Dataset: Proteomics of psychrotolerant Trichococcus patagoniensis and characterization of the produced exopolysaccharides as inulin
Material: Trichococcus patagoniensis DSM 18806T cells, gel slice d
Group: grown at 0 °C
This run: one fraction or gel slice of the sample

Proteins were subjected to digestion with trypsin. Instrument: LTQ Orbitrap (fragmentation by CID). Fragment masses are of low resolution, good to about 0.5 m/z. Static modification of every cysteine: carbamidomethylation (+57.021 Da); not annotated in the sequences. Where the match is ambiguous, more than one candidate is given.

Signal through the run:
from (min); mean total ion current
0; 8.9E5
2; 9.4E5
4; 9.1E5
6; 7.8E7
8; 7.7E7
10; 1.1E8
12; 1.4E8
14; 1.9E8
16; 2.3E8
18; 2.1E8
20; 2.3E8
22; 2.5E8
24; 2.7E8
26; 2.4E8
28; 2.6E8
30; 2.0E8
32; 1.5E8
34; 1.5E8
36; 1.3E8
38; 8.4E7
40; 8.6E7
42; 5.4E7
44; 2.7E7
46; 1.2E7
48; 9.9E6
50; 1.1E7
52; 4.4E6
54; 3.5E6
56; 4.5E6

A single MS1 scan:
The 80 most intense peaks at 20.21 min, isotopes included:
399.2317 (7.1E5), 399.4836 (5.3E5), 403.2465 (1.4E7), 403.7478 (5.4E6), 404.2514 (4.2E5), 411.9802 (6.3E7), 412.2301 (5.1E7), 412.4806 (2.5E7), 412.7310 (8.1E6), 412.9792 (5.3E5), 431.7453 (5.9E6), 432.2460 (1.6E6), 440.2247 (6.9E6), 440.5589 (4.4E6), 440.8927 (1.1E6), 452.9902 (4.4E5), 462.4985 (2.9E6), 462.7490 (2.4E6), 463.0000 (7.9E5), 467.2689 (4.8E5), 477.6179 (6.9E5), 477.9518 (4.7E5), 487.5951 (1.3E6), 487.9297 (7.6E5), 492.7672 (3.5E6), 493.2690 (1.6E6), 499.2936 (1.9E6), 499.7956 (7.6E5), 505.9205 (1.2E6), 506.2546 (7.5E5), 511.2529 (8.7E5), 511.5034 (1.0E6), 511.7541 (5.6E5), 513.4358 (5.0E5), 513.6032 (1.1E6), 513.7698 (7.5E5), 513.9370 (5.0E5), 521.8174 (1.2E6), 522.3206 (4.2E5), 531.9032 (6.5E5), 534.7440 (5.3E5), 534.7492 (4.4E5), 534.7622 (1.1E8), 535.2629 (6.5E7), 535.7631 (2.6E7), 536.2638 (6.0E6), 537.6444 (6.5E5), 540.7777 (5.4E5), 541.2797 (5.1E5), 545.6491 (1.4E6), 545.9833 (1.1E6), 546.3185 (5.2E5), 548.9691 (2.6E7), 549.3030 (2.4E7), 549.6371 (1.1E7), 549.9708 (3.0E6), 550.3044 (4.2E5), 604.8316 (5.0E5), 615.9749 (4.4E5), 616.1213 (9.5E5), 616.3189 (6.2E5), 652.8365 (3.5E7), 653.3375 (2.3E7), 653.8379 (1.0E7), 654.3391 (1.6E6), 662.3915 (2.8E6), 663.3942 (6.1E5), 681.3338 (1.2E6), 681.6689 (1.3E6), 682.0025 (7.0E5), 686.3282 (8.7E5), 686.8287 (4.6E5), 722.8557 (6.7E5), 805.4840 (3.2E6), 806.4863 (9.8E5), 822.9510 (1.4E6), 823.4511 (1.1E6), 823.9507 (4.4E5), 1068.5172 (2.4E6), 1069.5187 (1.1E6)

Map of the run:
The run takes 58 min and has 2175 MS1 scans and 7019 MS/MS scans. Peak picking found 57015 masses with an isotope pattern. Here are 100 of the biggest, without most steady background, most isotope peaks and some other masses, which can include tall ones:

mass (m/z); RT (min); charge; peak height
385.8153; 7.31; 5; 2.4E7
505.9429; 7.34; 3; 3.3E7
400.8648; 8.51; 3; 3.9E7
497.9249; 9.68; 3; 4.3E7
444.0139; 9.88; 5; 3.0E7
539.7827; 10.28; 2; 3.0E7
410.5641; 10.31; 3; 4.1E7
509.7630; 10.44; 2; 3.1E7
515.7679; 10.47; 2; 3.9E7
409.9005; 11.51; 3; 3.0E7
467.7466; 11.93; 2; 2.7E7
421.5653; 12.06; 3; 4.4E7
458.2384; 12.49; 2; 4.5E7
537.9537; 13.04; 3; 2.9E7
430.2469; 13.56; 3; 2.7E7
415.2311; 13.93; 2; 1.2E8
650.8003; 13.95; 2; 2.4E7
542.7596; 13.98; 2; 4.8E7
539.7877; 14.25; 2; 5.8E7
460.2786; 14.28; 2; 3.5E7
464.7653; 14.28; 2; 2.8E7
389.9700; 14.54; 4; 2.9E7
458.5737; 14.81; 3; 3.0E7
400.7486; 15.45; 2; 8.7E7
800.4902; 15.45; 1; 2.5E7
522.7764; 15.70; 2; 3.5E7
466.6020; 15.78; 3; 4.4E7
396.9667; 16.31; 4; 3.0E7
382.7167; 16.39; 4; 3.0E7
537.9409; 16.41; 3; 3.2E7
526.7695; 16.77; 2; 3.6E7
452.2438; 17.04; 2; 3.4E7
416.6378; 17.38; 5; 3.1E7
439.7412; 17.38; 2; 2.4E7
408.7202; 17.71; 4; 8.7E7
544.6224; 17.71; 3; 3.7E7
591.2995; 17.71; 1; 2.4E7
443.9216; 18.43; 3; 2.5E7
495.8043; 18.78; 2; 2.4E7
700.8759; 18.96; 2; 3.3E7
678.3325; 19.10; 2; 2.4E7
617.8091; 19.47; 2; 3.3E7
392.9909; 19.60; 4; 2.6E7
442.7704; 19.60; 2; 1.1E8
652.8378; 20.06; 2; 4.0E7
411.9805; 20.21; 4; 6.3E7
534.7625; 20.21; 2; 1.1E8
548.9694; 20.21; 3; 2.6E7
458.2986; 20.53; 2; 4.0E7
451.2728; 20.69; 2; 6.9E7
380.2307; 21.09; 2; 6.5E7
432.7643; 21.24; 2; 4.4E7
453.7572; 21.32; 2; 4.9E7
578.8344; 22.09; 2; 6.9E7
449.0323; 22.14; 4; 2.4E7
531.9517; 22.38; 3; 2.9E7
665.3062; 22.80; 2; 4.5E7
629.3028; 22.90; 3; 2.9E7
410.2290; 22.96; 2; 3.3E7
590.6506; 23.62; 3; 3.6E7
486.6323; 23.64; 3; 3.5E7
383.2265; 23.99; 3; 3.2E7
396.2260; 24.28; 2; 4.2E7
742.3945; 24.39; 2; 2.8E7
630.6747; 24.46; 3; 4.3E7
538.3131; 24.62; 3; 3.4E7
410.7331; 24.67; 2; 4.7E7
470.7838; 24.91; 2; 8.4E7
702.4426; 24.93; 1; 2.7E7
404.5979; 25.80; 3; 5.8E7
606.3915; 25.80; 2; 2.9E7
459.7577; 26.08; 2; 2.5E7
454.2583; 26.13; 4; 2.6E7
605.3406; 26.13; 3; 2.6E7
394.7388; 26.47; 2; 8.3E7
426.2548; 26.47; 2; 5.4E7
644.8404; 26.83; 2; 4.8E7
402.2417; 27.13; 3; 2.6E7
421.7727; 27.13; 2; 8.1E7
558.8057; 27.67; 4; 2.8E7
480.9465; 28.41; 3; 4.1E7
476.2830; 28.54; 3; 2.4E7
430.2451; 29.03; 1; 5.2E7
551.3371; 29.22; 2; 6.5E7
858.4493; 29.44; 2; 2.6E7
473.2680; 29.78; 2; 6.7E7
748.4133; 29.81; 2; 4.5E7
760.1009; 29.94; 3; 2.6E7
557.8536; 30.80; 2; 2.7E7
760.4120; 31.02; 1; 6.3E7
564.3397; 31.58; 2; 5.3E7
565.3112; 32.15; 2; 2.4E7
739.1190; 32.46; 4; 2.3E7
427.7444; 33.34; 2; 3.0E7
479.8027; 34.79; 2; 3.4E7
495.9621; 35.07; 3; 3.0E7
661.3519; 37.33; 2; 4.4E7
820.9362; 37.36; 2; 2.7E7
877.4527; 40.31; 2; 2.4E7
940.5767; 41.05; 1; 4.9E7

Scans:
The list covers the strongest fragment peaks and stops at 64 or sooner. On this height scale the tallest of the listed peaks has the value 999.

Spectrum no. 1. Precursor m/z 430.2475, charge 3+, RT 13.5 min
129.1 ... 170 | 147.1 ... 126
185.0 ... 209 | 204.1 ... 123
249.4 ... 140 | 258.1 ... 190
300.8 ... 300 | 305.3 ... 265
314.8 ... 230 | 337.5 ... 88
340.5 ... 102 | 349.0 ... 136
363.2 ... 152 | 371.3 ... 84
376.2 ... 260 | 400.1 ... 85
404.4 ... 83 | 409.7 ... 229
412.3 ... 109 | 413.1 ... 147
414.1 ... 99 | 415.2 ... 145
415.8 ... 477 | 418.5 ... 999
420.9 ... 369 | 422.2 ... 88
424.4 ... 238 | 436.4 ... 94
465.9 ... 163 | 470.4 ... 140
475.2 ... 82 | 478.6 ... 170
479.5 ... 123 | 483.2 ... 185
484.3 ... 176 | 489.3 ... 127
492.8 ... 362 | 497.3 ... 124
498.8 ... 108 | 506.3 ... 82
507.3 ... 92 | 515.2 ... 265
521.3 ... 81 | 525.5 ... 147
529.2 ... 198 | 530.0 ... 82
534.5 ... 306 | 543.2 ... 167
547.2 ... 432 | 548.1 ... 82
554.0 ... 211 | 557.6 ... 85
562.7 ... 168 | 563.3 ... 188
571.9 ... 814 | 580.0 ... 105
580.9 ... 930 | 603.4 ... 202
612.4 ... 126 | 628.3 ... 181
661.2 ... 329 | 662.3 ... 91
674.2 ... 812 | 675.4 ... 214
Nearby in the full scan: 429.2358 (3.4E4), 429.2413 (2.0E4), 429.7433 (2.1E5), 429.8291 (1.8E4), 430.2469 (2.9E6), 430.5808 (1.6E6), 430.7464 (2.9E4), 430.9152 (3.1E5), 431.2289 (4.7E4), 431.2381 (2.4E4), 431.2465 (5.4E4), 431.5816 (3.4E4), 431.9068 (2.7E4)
Proposed sequence: TRKELNELTGK [very strong]
Identified fragments: 147.1 = y1, 204.1 = y2, 258.1 = b2 or b4^2, 305.3 = y3, 314.8 = b5^2, 424.4 = precursor-18^3, 436.4 = b7^2, 492.8 = b8^2, 515.2 = b4, 534.5 = b9-18^2, 543.2 = b9^2, 547.2 = y5, 548.1 = y5 13C, 571.9 = b10^2, 628.3 = b5, 661.2 = y6, 662.3 = y6 13C

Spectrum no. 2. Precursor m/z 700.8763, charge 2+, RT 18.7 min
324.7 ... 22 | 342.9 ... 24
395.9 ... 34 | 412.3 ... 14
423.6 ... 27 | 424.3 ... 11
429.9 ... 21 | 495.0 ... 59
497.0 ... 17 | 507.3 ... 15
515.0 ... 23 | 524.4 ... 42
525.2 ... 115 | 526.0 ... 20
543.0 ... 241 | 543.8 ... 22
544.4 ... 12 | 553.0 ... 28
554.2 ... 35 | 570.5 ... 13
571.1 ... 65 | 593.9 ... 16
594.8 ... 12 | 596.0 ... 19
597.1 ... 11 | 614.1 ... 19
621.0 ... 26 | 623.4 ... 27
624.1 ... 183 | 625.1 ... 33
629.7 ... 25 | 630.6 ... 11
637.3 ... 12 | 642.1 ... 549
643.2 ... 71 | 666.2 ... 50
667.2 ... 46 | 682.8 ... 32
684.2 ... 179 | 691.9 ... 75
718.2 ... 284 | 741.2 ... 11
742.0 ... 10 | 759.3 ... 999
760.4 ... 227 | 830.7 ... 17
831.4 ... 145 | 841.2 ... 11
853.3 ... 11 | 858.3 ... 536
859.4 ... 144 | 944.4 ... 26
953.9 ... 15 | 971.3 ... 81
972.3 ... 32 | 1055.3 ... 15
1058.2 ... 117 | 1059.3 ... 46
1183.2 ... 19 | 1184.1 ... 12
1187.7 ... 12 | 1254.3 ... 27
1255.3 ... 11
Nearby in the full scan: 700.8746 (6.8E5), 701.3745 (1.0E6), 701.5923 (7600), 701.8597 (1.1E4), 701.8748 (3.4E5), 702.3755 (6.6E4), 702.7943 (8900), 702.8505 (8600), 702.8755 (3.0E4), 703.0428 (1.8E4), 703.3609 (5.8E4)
Proposed sequence: AAAESIVPNTTGAAK [very strong]
Identified fragments: 342.9 = b4, 515.0 = a6, 525.2 = b6-18, 526.0 = b6-18 13C, 543.0 = b6, 624.1 = b7-18, 625.1 = b7-18 13C, 629.7 = y13^2, 642.1 = b7, 643.2 = b7 13C, 759.3 = y8, 760.4 = y8 13C, 858.3 = y9, 859.4 = y9 13C, 971.3 = y10, 972.3 = y10 13C, 1058.2 = y11, 1059.3 = y11 13C, 1254.3 = b14, 1255.3 = b14 13C

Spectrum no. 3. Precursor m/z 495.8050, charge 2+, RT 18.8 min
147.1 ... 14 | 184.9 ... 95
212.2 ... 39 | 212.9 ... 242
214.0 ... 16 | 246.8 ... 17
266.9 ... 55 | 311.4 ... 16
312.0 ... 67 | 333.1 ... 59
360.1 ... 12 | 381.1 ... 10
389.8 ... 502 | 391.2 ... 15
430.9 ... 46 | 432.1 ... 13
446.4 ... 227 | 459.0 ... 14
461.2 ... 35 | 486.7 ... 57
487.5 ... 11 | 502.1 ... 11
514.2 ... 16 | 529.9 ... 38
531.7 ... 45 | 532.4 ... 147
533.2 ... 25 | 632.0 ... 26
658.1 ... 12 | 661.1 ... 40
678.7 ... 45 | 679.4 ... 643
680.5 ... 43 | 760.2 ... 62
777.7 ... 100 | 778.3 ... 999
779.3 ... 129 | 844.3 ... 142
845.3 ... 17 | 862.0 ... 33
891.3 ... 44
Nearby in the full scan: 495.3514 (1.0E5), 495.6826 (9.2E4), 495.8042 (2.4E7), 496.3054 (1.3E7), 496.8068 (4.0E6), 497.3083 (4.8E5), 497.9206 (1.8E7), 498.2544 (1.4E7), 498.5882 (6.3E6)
Proposed sequence: VLVFAKGEK [very strong]
Identified fragments: 184.9 = a2, 212.9 = b2, 312.0 = b3, 333.1 = y3, 389.8 = y7^2, 446.4 = y8^2, 461.2 = y4, 486.7 = precursor-18^2, 532.4 = y5, 533.2 = y5 13C, 661.1 = y6-18, 679.4 = y6, 680.5 = y6 13C, 760.2 = y7-18, 778.3 = y7, 779.3 = y7 13C, 844.3 = b8, 845.3 = b8 13C, 891.3 = y8

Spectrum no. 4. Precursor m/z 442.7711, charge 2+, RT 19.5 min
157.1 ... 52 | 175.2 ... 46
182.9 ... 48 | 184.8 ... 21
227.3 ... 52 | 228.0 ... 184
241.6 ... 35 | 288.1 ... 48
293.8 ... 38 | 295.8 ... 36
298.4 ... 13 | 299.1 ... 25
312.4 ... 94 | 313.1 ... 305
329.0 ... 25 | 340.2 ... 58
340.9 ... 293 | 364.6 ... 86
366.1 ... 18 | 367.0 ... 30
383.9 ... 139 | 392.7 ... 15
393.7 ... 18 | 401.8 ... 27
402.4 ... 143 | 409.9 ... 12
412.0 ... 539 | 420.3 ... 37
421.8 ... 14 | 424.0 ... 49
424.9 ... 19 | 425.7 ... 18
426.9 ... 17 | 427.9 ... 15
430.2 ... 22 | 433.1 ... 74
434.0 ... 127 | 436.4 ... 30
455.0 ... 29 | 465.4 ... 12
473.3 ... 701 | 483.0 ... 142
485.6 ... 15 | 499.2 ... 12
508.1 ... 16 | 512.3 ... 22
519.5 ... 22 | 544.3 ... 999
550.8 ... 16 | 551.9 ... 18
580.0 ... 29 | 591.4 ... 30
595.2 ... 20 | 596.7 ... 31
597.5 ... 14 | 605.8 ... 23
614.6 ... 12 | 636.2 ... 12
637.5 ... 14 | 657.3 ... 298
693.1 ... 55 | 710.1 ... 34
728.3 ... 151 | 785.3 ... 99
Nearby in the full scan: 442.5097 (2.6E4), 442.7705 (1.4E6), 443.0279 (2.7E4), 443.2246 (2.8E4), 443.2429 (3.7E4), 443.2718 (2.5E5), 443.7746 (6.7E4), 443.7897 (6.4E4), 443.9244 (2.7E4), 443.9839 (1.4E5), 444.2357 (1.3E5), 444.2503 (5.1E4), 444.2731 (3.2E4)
Proposed sequence: VGALAANIR [very strong]
Identified fragments: 228.0 = b3, 288.1 = y2, 340.9 = b4, 364.6 = y7^2, 412.0 = b5, 434.0 = precursor-18^2, 473.3 = y4, 483.0 = b6, 544.3 = y5, 657.3 = y6, 728.3 = y7, 785.3 = y8

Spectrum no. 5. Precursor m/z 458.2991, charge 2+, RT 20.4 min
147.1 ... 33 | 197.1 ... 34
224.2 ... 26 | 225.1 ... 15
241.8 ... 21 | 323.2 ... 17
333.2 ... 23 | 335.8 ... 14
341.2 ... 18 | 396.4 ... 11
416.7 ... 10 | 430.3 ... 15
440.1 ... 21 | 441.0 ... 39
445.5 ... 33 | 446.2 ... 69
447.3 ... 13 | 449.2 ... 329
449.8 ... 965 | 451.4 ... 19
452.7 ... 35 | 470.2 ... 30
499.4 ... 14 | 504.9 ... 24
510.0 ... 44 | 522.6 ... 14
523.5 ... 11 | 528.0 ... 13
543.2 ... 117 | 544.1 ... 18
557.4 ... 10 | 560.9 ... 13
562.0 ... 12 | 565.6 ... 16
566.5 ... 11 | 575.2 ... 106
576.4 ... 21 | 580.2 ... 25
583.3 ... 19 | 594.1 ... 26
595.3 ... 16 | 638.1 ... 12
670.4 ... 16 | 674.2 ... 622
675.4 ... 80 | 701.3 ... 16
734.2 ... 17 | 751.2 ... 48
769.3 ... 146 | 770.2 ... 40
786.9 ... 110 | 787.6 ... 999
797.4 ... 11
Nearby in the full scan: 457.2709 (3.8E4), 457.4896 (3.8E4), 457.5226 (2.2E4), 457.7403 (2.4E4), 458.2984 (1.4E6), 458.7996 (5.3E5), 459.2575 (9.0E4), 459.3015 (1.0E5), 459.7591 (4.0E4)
Proposed sequence: KLVELSVK [very strong]
Identified fragments: 147.1 = y1, 333.2 = y3, 446.2 = y4, 447.3 = y4 13C, 449.2 = precursor-18^2, 470.2 = b4, 575.2 = y5, 576.4 = y5 13C, 674.2 = y6, 675.4 = y6 13C, 751.2 = b7-18, 769.3 = b7, 770.2 = b7 13C, 787.6 = y7

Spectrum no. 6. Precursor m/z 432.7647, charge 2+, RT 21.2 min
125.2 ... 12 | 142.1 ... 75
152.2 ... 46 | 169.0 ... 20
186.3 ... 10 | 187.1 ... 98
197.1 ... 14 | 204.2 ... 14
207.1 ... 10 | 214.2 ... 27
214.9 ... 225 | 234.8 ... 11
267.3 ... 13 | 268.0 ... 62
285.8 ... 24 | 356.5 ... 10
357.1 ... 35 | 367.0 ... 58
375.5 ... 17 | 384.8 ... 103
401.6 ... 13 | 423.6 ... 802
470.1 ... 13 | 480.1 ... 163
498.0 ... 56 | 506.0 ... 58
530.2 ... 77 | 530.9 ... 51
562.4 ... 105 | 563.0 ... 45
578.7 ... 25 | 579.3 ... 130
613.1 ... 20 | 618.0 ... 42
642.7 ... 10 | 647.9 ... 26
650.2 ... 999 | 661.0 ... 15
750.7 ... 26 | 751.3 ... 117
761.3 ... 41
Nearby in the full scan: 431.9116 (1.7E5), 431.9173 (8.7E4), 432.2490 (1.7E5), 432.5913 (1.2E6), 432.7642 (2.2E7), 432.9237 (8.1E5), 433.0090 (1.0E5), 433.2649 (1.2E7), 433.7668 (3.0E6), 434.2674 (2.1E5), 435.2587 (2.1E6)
Proposed sequence: LTAVIYGK [very strong]
Identified fragments: 187.1 = a2, 214.9 = b2, 268.0 = b3-18, 285.8 = b3, 357.1 = a4, 384.8 = b4, 423.6 = precursor-18^2, 480.1 = y4, 579.3 = y5, 650.2 = y6, 751.3 = y7

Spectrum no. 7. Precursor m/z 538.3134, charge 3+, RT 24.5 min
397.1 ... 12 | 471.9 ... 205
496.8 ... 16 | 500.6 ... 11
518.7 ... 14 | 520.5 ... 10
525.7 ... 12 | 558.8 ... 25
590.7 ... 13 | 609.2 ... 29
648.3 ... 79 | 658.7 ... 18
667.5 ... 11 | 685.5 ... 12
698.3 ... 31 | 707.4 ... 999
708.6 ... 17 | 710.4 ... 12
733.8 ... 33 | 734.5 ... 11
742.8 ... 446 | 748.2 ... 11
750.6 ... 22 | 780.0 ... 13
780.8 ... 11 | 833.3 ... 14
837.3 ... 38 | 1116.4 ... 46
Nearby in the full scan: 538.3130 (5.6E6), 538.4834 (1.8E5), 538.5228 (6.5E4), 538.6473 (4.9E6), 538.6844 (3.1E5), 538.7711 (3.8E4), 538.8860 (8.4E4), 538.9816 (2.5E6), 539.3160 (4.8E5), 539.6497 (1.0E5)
Proposed sequence: KAPVTPWGKPALGYK [very strong]
Identified fragments: 471.9 = y13^3, 609.2 = y11^2, 648.3 = y6, 698.3 = y13-18^2, 707.4 = y13^2, 742.8 = y14^2, 837.3 = b8, 1116.4 = y10

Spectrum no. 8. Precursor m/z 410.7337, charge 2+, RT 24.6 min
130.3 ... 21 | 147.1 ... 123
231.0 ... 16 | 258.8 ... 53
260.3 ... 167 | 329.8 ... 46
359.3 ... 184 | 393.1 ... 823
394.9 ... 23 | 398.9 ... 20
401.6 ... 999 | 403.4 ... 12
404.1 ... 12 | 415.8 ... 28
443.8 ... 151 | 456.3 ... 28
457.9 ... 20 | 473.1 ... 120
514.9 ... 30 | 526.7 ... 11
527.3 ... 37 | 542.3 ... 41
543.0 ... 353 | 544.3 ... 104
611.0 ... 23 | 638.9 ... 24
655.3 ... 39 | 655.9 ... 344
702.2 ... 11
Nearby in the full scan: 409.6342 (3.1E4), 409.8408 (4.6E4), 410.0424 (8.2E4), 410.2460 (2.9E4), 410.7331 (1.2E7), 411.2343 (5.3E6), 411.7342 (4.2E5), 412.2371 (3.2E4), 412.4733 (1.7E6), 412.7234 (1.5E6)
Proposed sequence: EFANVLK [very strong]
Identified fragments: 147.1 = y1, 260.3 = y2, 359.3 = y3, 401.6 = precursor-18^2, 456.3 = y4-17, 473.1 = y4, 527.3 = y5-17

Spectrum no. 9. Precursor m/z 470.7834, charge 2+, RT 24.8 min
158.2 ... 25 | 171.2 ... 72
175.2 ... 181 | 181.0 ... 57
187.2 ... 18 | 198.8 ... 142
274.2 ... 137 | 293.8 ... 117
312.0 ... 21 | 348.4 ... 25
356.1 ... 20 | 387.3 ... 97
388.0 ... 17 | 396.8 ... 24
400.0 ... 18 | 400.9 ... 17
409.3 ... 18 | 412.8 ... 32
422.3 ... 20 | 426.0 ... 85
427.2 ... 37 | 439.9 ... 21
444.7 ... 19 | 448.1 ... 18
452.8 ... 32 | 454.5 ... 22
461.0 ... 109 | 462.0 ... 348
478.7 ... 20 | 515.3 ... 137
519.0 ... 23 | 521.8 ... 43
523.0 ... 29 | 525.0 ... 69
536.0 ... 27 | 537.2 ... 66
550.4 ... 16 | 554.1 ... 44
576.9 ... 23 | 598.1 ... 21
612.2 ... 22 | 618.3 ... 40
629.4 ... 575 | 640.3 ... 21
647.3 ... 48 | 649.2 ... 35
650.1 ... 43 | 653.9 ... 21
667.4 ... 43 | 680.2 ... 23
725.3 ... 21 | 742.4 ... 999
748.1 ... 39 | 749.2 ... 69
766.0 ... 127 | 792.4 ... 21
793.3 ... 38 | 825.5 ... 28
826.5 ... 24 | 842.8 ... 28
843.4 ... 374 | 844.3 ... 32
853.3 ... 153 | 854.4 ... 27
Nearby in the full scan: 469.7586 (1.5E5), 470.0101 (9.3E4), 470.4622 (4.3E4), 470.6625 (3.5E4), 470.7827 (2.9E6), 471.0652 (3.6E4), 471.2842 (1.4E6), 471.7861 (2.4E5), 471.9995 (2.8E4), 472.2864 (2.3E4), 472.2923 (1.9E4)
Proposed sequence: PTINQLVR [very strong]
Identified fragments: 171.2 = a2, 175.2 = y1, 181.0 = b2-18, 198.8 = b2, 274.2 = y2, 387.3 = y3, 426.0 = b4, 462.0 = precursor-18^2, 515.3 = y4, 537.2 = b5-17, 554.1 = b5, 629.4 = y5, 649.2 = b6-18, 667.4 = b6, 742.4 = y6, 825.5 = y7-18, 843.4 = y7, 844.3 = y7 13C

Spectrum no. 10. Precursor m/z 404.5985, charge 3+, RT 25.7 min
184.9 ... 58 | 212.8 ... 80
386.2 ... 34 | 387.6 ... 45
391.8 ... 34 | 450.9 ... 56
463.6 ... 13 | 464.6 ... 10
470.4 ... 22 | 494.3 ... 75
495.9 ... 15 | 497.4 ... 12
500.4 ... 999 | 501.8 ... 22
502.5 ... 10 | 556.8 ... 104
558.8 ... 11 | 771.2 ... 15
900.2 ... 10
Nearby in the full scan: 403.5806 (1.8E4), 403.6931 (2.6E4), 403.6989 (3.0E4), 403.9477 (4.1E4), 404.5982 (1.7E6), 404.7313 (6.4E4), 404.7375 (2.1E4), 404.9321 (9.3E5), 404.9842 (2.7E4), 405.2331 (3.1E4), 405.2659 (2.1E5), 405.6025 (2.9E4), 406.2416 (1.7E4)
Proposed sequence: VIVEGINIVKK [strong]
Identified fragments: 184.9 = a2, 212.8 = b2, 386.2 = y7^2, 450.9 = y8^2, 500.4 = y9^2, 556.8 = y10^2, 771.2 = y7, 900.2 = y8

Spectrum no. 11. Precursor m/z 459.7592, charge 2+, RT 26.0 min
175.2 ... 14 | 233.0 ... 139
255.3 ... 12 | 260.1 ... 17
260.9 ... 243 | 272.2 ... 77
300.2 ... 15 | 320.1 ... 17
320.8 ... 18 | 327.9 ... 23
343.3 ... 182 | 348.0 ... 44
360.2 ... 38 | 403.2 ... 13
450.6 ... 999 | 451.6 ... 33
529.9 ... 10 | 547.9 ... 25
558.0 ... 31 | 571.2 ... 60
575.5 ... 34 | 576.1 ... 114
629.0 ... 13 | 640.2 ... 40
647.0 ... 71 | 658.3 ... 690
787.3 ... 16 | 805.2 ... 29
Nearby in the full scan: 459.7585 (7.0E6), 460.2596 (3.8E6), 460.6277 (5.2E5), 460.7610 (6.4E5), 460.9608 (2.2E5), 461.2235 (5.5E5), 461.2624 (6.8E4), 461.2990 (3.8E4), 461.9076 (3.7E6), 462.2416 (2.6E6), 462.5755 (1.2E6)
Proposed sequence: LFSDIAPR [very strong]
Identified fragments: 233.0 = a2, 260.9 = b2, 272.2 = y2, 343.3 = y3, 348.0 = b3, 450.6 = precursor-18^2, 558.0 = b5-18, 571.2 = y5, 576.1 = b5, 640.2 = y6-18, 647.0 = b6, 658.3 = y6, 805.2 = y7

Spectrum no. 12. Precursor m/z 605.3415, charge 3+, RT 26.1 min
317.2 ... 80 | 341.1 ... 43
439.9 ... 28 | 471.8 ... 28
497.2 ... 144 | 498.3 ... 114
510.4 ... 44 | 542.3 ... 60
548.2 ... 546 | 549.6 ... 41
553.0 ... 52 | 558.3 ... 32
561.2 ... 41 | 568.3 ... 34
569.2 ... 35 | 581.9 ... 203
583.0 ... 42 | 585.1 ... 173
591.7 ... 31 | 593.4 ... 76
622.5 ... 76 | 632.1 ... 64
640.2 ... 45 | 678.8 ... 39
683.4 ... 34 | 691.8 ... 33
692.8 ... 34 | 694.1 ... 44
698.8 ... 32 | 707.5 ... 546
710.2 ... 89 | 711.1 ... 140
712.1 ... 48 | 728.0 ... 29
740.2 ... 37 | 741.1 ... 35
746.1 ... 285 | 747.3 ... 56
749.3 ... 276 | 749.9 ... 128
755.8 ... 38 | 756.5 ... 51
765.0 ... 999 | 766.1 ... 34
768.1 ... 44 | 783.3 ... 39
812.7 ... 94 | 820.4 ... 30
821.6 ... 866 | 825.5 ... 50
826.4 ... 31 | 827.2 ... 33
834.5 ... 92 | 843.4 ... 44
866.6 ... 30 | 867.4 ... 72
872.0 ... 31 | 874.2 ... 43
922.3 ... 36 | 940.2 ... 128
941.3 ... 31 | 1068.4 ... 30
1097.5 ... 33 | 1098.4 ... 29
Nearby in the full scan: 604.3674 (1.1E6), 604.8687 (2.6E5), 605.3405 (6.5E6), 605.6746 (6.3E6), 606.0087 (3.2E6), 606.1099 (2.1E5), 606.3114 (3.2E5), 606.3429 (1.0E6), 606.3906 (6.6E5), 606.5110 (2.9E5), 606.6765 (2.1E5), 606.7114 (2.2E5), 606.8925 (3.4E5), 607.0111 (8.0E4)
Proposed sequence: ATIDGLKQLKNAEDVAK [very strong]
Identified fragments: 317.2 = y3, 548.2 = y15^3, 558.3 = y10^2, 561.2 = y5, 581.9 = y16^3, 591.7 = b11^2, 632.1 = y6, 678.8 = y12^2, 691.8 = b13^2, 707.5 = y13^2, 746.1 = y7, 747.3 = y7 13C, 749.3 = b14^2, 765.0 = y14^2, 812.7 = y15-18^2 or y15-17^2, 821.6 = y15^2, 827.2 = b8, 834.5 = b16^2, 872.0 = y16^2, 874.2 = y8, 940.2 = b9, 941.3 = b9 13C, 1068.4 = b10

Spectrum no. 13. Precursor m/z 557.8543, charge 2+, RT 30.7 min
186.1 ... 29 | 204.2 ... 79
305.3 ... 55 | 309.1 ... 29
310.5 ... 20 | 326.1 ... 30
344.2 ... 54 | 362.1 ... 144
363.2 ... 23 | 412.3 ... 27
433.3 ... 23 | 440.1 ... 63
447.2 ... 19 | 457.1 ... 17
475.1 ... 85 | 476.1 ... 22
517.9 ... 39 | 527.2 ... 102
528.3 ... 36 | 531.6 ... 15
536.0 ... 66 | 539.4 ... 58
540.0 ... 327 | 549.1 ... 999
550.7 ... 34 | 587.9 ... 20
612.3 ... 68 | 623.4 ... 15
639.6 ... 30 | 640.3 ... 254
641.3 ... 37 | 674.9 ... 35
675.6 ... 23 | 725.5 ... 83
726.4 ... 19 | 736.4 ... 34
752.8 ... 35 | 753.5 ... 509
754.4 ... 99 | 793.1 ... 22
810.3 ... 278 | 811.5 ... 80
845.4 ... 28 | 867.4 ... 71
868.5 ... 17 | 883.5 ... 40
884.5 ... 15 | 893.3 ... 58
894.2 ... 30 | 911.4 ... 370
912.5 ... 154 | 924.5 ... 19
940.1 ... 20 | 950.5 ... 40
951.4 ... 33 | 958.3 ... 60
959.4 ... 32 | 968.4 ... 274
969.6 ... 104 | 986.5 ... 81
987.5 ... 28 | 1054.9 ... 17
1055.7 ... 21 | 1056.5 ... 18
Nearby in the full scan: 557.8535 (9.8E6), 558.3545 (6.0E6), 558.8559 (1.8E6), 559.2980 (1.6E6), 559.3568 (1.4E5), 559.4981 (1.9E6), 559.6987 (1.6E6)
Proposed sequence: RLGISLLGTGK [very strong]
Identified fragments: 309.1 = b3-18, 344.2 = y4-18, 362.1 = y4, 363.2 = y4 13C, 440.1 = b4, 457.1 = y5-18, 475.1 = y5, 476.1 = y5 13C, 527.2 = b5, 528.3 = b5 13C, 549.1 = precursor-18^2, 612.3 = a6, 640.3 = b6, 641.3 = b6 13C, 725.5 = a7, 736.4 = b7-17, 753.5 = b7, 754.4 = b7 13C, 810.3 = b8, 845.4 = y9, 883.5 = a9, 893.3 = b9-18, 894.2 = b9-18 13C, 911.4 = b9, 912.5 = b9 13C, 950.5 = b10-18, 968.4 = b10, 969.6 = b10 13C

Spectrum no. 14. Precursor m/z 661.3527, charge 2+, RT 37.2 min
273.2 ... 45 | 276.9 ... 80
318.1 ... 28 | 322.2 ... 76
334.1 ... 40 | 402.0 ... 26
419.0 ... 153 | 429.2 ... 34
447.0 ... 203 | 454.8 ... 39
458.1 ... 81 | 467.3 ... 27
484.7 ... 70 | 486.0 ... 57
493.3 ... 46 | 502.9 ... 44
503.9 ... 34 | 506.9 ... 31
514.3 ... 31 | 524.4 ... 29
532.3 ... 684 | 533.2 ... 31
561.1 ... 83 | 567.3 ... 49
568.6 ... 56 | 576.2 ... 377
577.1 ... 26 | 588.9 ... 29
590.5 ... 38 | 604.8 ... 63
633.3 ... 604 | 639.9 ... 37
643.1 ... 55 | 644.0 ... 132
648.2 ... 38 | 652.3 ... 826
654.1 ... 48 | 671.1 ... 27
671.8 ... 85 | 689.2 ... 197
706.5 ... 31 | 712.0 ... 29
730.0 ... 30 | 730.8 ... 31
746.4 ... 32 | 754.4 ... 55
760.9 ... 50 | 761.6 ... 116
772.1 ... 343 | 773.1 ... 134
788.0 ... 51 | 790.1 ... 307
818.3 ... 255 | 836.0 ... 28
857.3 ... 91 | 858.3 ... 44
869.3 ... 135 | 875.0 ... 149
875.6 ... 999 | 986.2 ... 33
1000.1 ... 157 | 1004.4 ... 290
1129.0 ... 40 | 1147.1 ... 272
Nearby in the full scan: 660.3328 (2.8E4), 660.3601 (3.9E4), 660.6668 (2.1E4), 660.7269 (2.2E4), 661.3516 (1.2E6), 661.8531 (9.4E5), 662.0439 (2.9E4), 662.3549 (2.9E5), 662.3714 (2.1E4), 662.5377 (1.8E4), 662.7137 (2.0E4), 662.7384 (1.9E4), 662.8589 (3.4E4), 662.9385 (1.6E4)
Proposed sequence: LGFEGGQTPLFR [very strong]
Identified fragments: 318.1 = b3, 322.2 = y2, 419.0 = a4, 447.0 = b4, 532.3 = y4, 561.1 = b6, 576.2 = y10^2, 604.8 = y11^2, 633.3 = y5, 652.3 = precursor-18^2, 671.1 = b7-18, 689.2 = b7, 772.1 = b8-18, 773.1 = b8-18 13C, 790.1 = b8, 818.3 = y7, 857.3 = y8-18, 869.3 = b9-18, 875.6 = y8, 1004.4 = y9

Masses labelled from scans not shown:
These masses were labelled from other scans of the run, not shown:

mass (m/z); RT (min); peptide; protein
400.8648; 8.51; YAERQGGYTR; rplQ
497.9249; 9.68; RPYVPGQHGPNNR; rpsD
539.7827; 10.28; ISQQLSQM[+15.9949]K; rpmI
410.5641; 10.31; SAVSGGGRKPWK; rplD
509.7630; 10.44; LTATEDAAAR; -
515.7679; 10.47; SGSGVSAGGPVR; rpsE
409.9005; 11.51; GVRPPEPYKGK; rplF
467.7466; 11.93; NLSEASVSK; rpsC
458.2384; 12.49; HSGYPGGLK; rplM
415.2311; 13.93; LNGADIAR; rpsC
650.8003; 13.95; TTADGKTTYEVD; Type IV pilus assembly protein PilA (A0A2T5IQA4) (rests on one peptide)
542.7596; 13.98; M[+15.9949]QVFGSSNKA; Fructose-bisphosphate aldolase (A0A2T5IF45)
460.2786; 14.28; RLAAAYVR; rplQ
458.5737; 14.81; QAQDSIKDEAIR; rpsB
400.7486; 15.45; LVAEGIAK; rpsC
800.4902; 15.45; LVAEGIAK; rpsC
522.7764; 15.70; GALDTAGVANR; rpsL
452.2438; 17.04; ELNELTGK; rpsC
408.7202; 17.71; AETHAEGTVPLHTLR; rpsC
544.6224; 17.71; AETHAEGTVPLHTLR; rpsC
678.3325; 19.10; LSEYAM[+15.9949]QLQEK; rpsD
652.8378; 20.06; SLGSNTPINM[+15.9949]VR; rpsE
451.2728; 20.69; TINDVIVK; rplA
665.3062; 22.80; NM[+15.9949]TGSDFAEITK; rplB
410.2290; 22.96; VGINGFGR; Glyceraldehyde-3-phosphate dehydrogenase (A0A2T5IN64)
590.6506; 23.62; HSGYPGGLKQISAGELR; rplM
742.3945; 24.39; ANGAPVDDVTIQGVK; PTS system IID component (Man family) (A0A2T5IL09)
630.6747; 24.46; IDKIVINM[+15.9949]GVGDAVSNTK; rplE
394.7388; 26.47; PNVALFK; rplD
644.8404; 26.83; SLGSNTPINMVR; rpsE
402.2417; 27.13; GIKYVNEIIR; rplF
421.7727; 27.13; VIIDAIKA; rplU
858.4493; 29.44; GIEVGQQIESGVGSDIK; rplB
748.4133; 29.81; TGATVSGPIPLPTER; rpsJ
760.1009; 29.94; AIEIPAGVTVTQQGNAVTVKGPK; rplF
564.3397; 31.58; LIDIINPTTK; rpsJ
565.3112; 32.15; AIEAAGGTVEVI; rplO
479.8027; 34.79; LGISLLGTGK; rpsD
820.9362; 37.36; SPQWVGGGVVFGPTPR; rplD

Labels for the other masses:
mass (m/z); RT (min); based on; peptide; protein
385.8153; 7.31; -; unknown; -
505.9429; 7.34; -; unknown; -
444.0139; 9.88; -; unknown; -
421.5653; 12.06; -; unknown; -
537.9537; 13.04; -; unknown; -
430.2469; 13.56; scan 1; TRKELNELTGK; rpsC
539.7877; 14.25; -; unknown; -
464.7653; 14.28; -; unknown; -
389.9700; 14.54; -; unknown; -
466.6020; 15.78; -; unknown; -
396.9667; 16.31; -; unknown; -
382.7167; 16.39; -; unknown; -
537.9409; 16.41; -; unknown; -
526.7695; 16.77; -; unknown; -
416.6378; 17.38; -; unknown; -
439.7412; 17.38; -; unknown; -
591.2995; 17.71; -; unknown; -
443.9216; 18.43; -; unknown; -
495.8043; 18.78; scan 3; VLVFAKGEK; rplA
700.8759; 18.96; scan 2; AAAESIVPNTTGAAK; Glyceraldehyde-3-phosphate dehydrogenase (A0A2T5IN64)
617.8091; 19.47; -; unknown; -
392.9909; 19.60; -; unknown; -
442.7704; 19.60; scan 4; VGALAANIR; rplF
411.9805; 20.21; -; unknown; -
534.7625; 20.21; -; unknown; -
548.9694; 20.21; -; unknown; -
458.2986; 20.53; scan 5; KLVELSVK; rplM
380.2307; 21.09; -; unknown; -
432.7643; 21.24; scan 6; LTAVIYGK; rplY
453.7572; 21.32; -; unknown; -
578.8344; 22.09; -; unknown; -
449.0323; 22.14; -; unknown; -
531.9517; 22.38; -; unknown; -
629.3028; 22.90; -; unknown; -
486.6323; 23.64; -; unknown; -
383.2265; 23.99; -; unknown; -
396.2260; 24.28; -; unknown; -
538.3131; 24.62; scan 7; KAPVTPWGKPALGYK; rplB
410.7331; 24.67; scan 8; EFANVLK; rplD
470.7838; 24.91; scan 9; PTINQLVR; rpsL
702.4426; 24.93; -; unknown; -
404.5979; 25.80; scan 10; VIVEGINIVKK; rplX
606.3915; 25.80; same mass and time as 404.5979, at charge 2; VIVEGINIVKK; rplX
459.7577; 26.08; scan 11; LFSDIAPR; rplQ
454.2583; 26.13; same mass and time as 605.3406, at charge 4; ATIDGLKQLKNAEDVAK; rpsE
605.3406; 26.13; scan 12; ATIDGLKQLKNAEDVAK; rpsE
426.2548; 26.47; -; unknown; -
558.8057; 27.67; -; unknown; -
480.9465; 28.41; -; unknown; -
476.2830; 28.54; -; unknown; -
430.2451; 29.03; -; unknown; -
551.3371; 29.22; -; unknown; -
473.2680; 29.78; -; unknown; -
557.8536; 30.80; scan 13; RLGISLLGTGK; rpsD
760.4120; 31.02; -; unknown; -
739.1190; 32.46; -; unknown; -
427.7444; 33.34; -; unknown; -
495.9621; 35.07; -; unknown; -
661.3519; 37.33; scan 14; LGFEGGQTPLFR; rplO
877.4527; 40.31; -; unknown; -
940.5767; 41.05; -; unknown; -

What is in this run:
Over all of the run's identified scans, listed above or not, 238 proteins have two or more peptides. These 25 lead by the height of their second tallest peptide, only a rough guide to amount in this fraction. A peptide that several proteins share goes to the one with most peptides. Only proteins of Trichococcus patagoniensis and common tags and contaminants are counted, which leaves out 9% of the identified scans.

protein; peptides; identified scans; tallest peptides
Small ribosomal subunit protein uS3 (rpsC, A0A2T5IP89); 31; 42; 1.2E8 8.7E7 3.7E7
Large ribosomal subunit protein uL4 (rplD, A0A2T5IP90); 18; 26; 8.3E7 4.7E7 4.1E7
Large ribosomal subunit protein uL13 (rplM, A0A2T5IHD5); 18; 23; 5.0E7 4.5E7 4.0E7
Small ribosomal subunit protein uS10 (rpsJ, A0A2T5IPA1); 9; 12; 5.3E7 4.5E7 6.9E6
Small ribosomal subunit protein uS5 (rpsE, A0A2T5IP79); 22; 42; 4.8E7 3.9E7 2.6E7
Large ribosomal subunit protein bL17 (rplQ, A0A2T5IP66); 14; 23; 3.9E7 3.5E7 2.5E7
Small ribosomal subunit protein uS12 (rpsL, A0A2T5IPA5); 6; 7; 8.4E7 3.5E7 3.1E6
Small ribosomal subunit protein uS4 (rpsD, A0A2T5IR70); 29; 55; 4.3E7 3.4E7 2.7E7
Large ribosomal subunit protein uL2 (rplB, A0A2T5IPC1); 32; 49; 4.5E7 3.4E7 2.6E7
Glyceraldehyde-3-phosphate dehydrogenase (C8U37_105161, A0A2T5IN64); 27; 43; 3.3E7 3.3E7 1.2E7
Large ribosomal subunit protein uL6 (rplF, A0A2T5IP81); 17; 24; 1.1E8 3.0E7 2.6E7
Large ribosomal subunit protein uL1 (rplA, A0A2T5IJB3); 28; 40; 6.9E7 2.4E7 1.6E7
Large ribosomal subunit protein uL15 (rplO, A0A2T5IP64); 17; 30; 4.4E7 2.4E7 1.9E7
Fructose-bisphosphate aldolase (C8U37_11733, A0A2T5IF45); 20; 32; 4.8E7 1.9E7 9.7E6
Large ribosomal subunit protein bL21 (rplU, A0A2T5IR67); 9; 11; 8.1E7 1.6E7 8.3E6
Translation initiation factor IF-3 (infC, A0A2T5IQY1); 12; 19; 1.8E7 1.5E7 6.9E6
Large ribosomal subunit protein uL3 (rplC, A0A2T5IPA3); 15; 30; 1.9E7 1.4E7 9.0E6
Small ribosomal subunit protein uS7 (rpsG, A0A2T5IPA7); 16; 28; 1.4E7 1.4E7 8.8E6
Small ribosomal subunit protein uS13 (rpsM, A0A2T5IP93); 9; 13; 1.7E7 1.4E7 1.1E7
Large ribosomal subunit protein bL25 (rplY, A0A2T5IE17); 17; 22; 4.4E7 1.2E7 1.2E7
Large ribosomal subunit protein uL5 (rplE, A0A2T5IP92); 19; 38; 4.3E7 1.1E7 9.0E6
Triosephosphate isomerase (tpiA, A0A2T5IN60); 16; 25; 1.9E7 1.1E7 6.0E6
Small ribosomal subunit protein uS17 (rpsQ, A0A2T5IP95); 9; 21; 3.5E7 1.1E7 5.8E6
Small ribosomal subunit protein uS8 (rpsH, A0A2T5IPA9); 11; 19; 1.8E7 1.1E7 7.8E6
Large ribosomal subunit protein uL22 (rplV, A0A2T5IP96); 11; 13; 1.4E7 9.9E6 9.7E6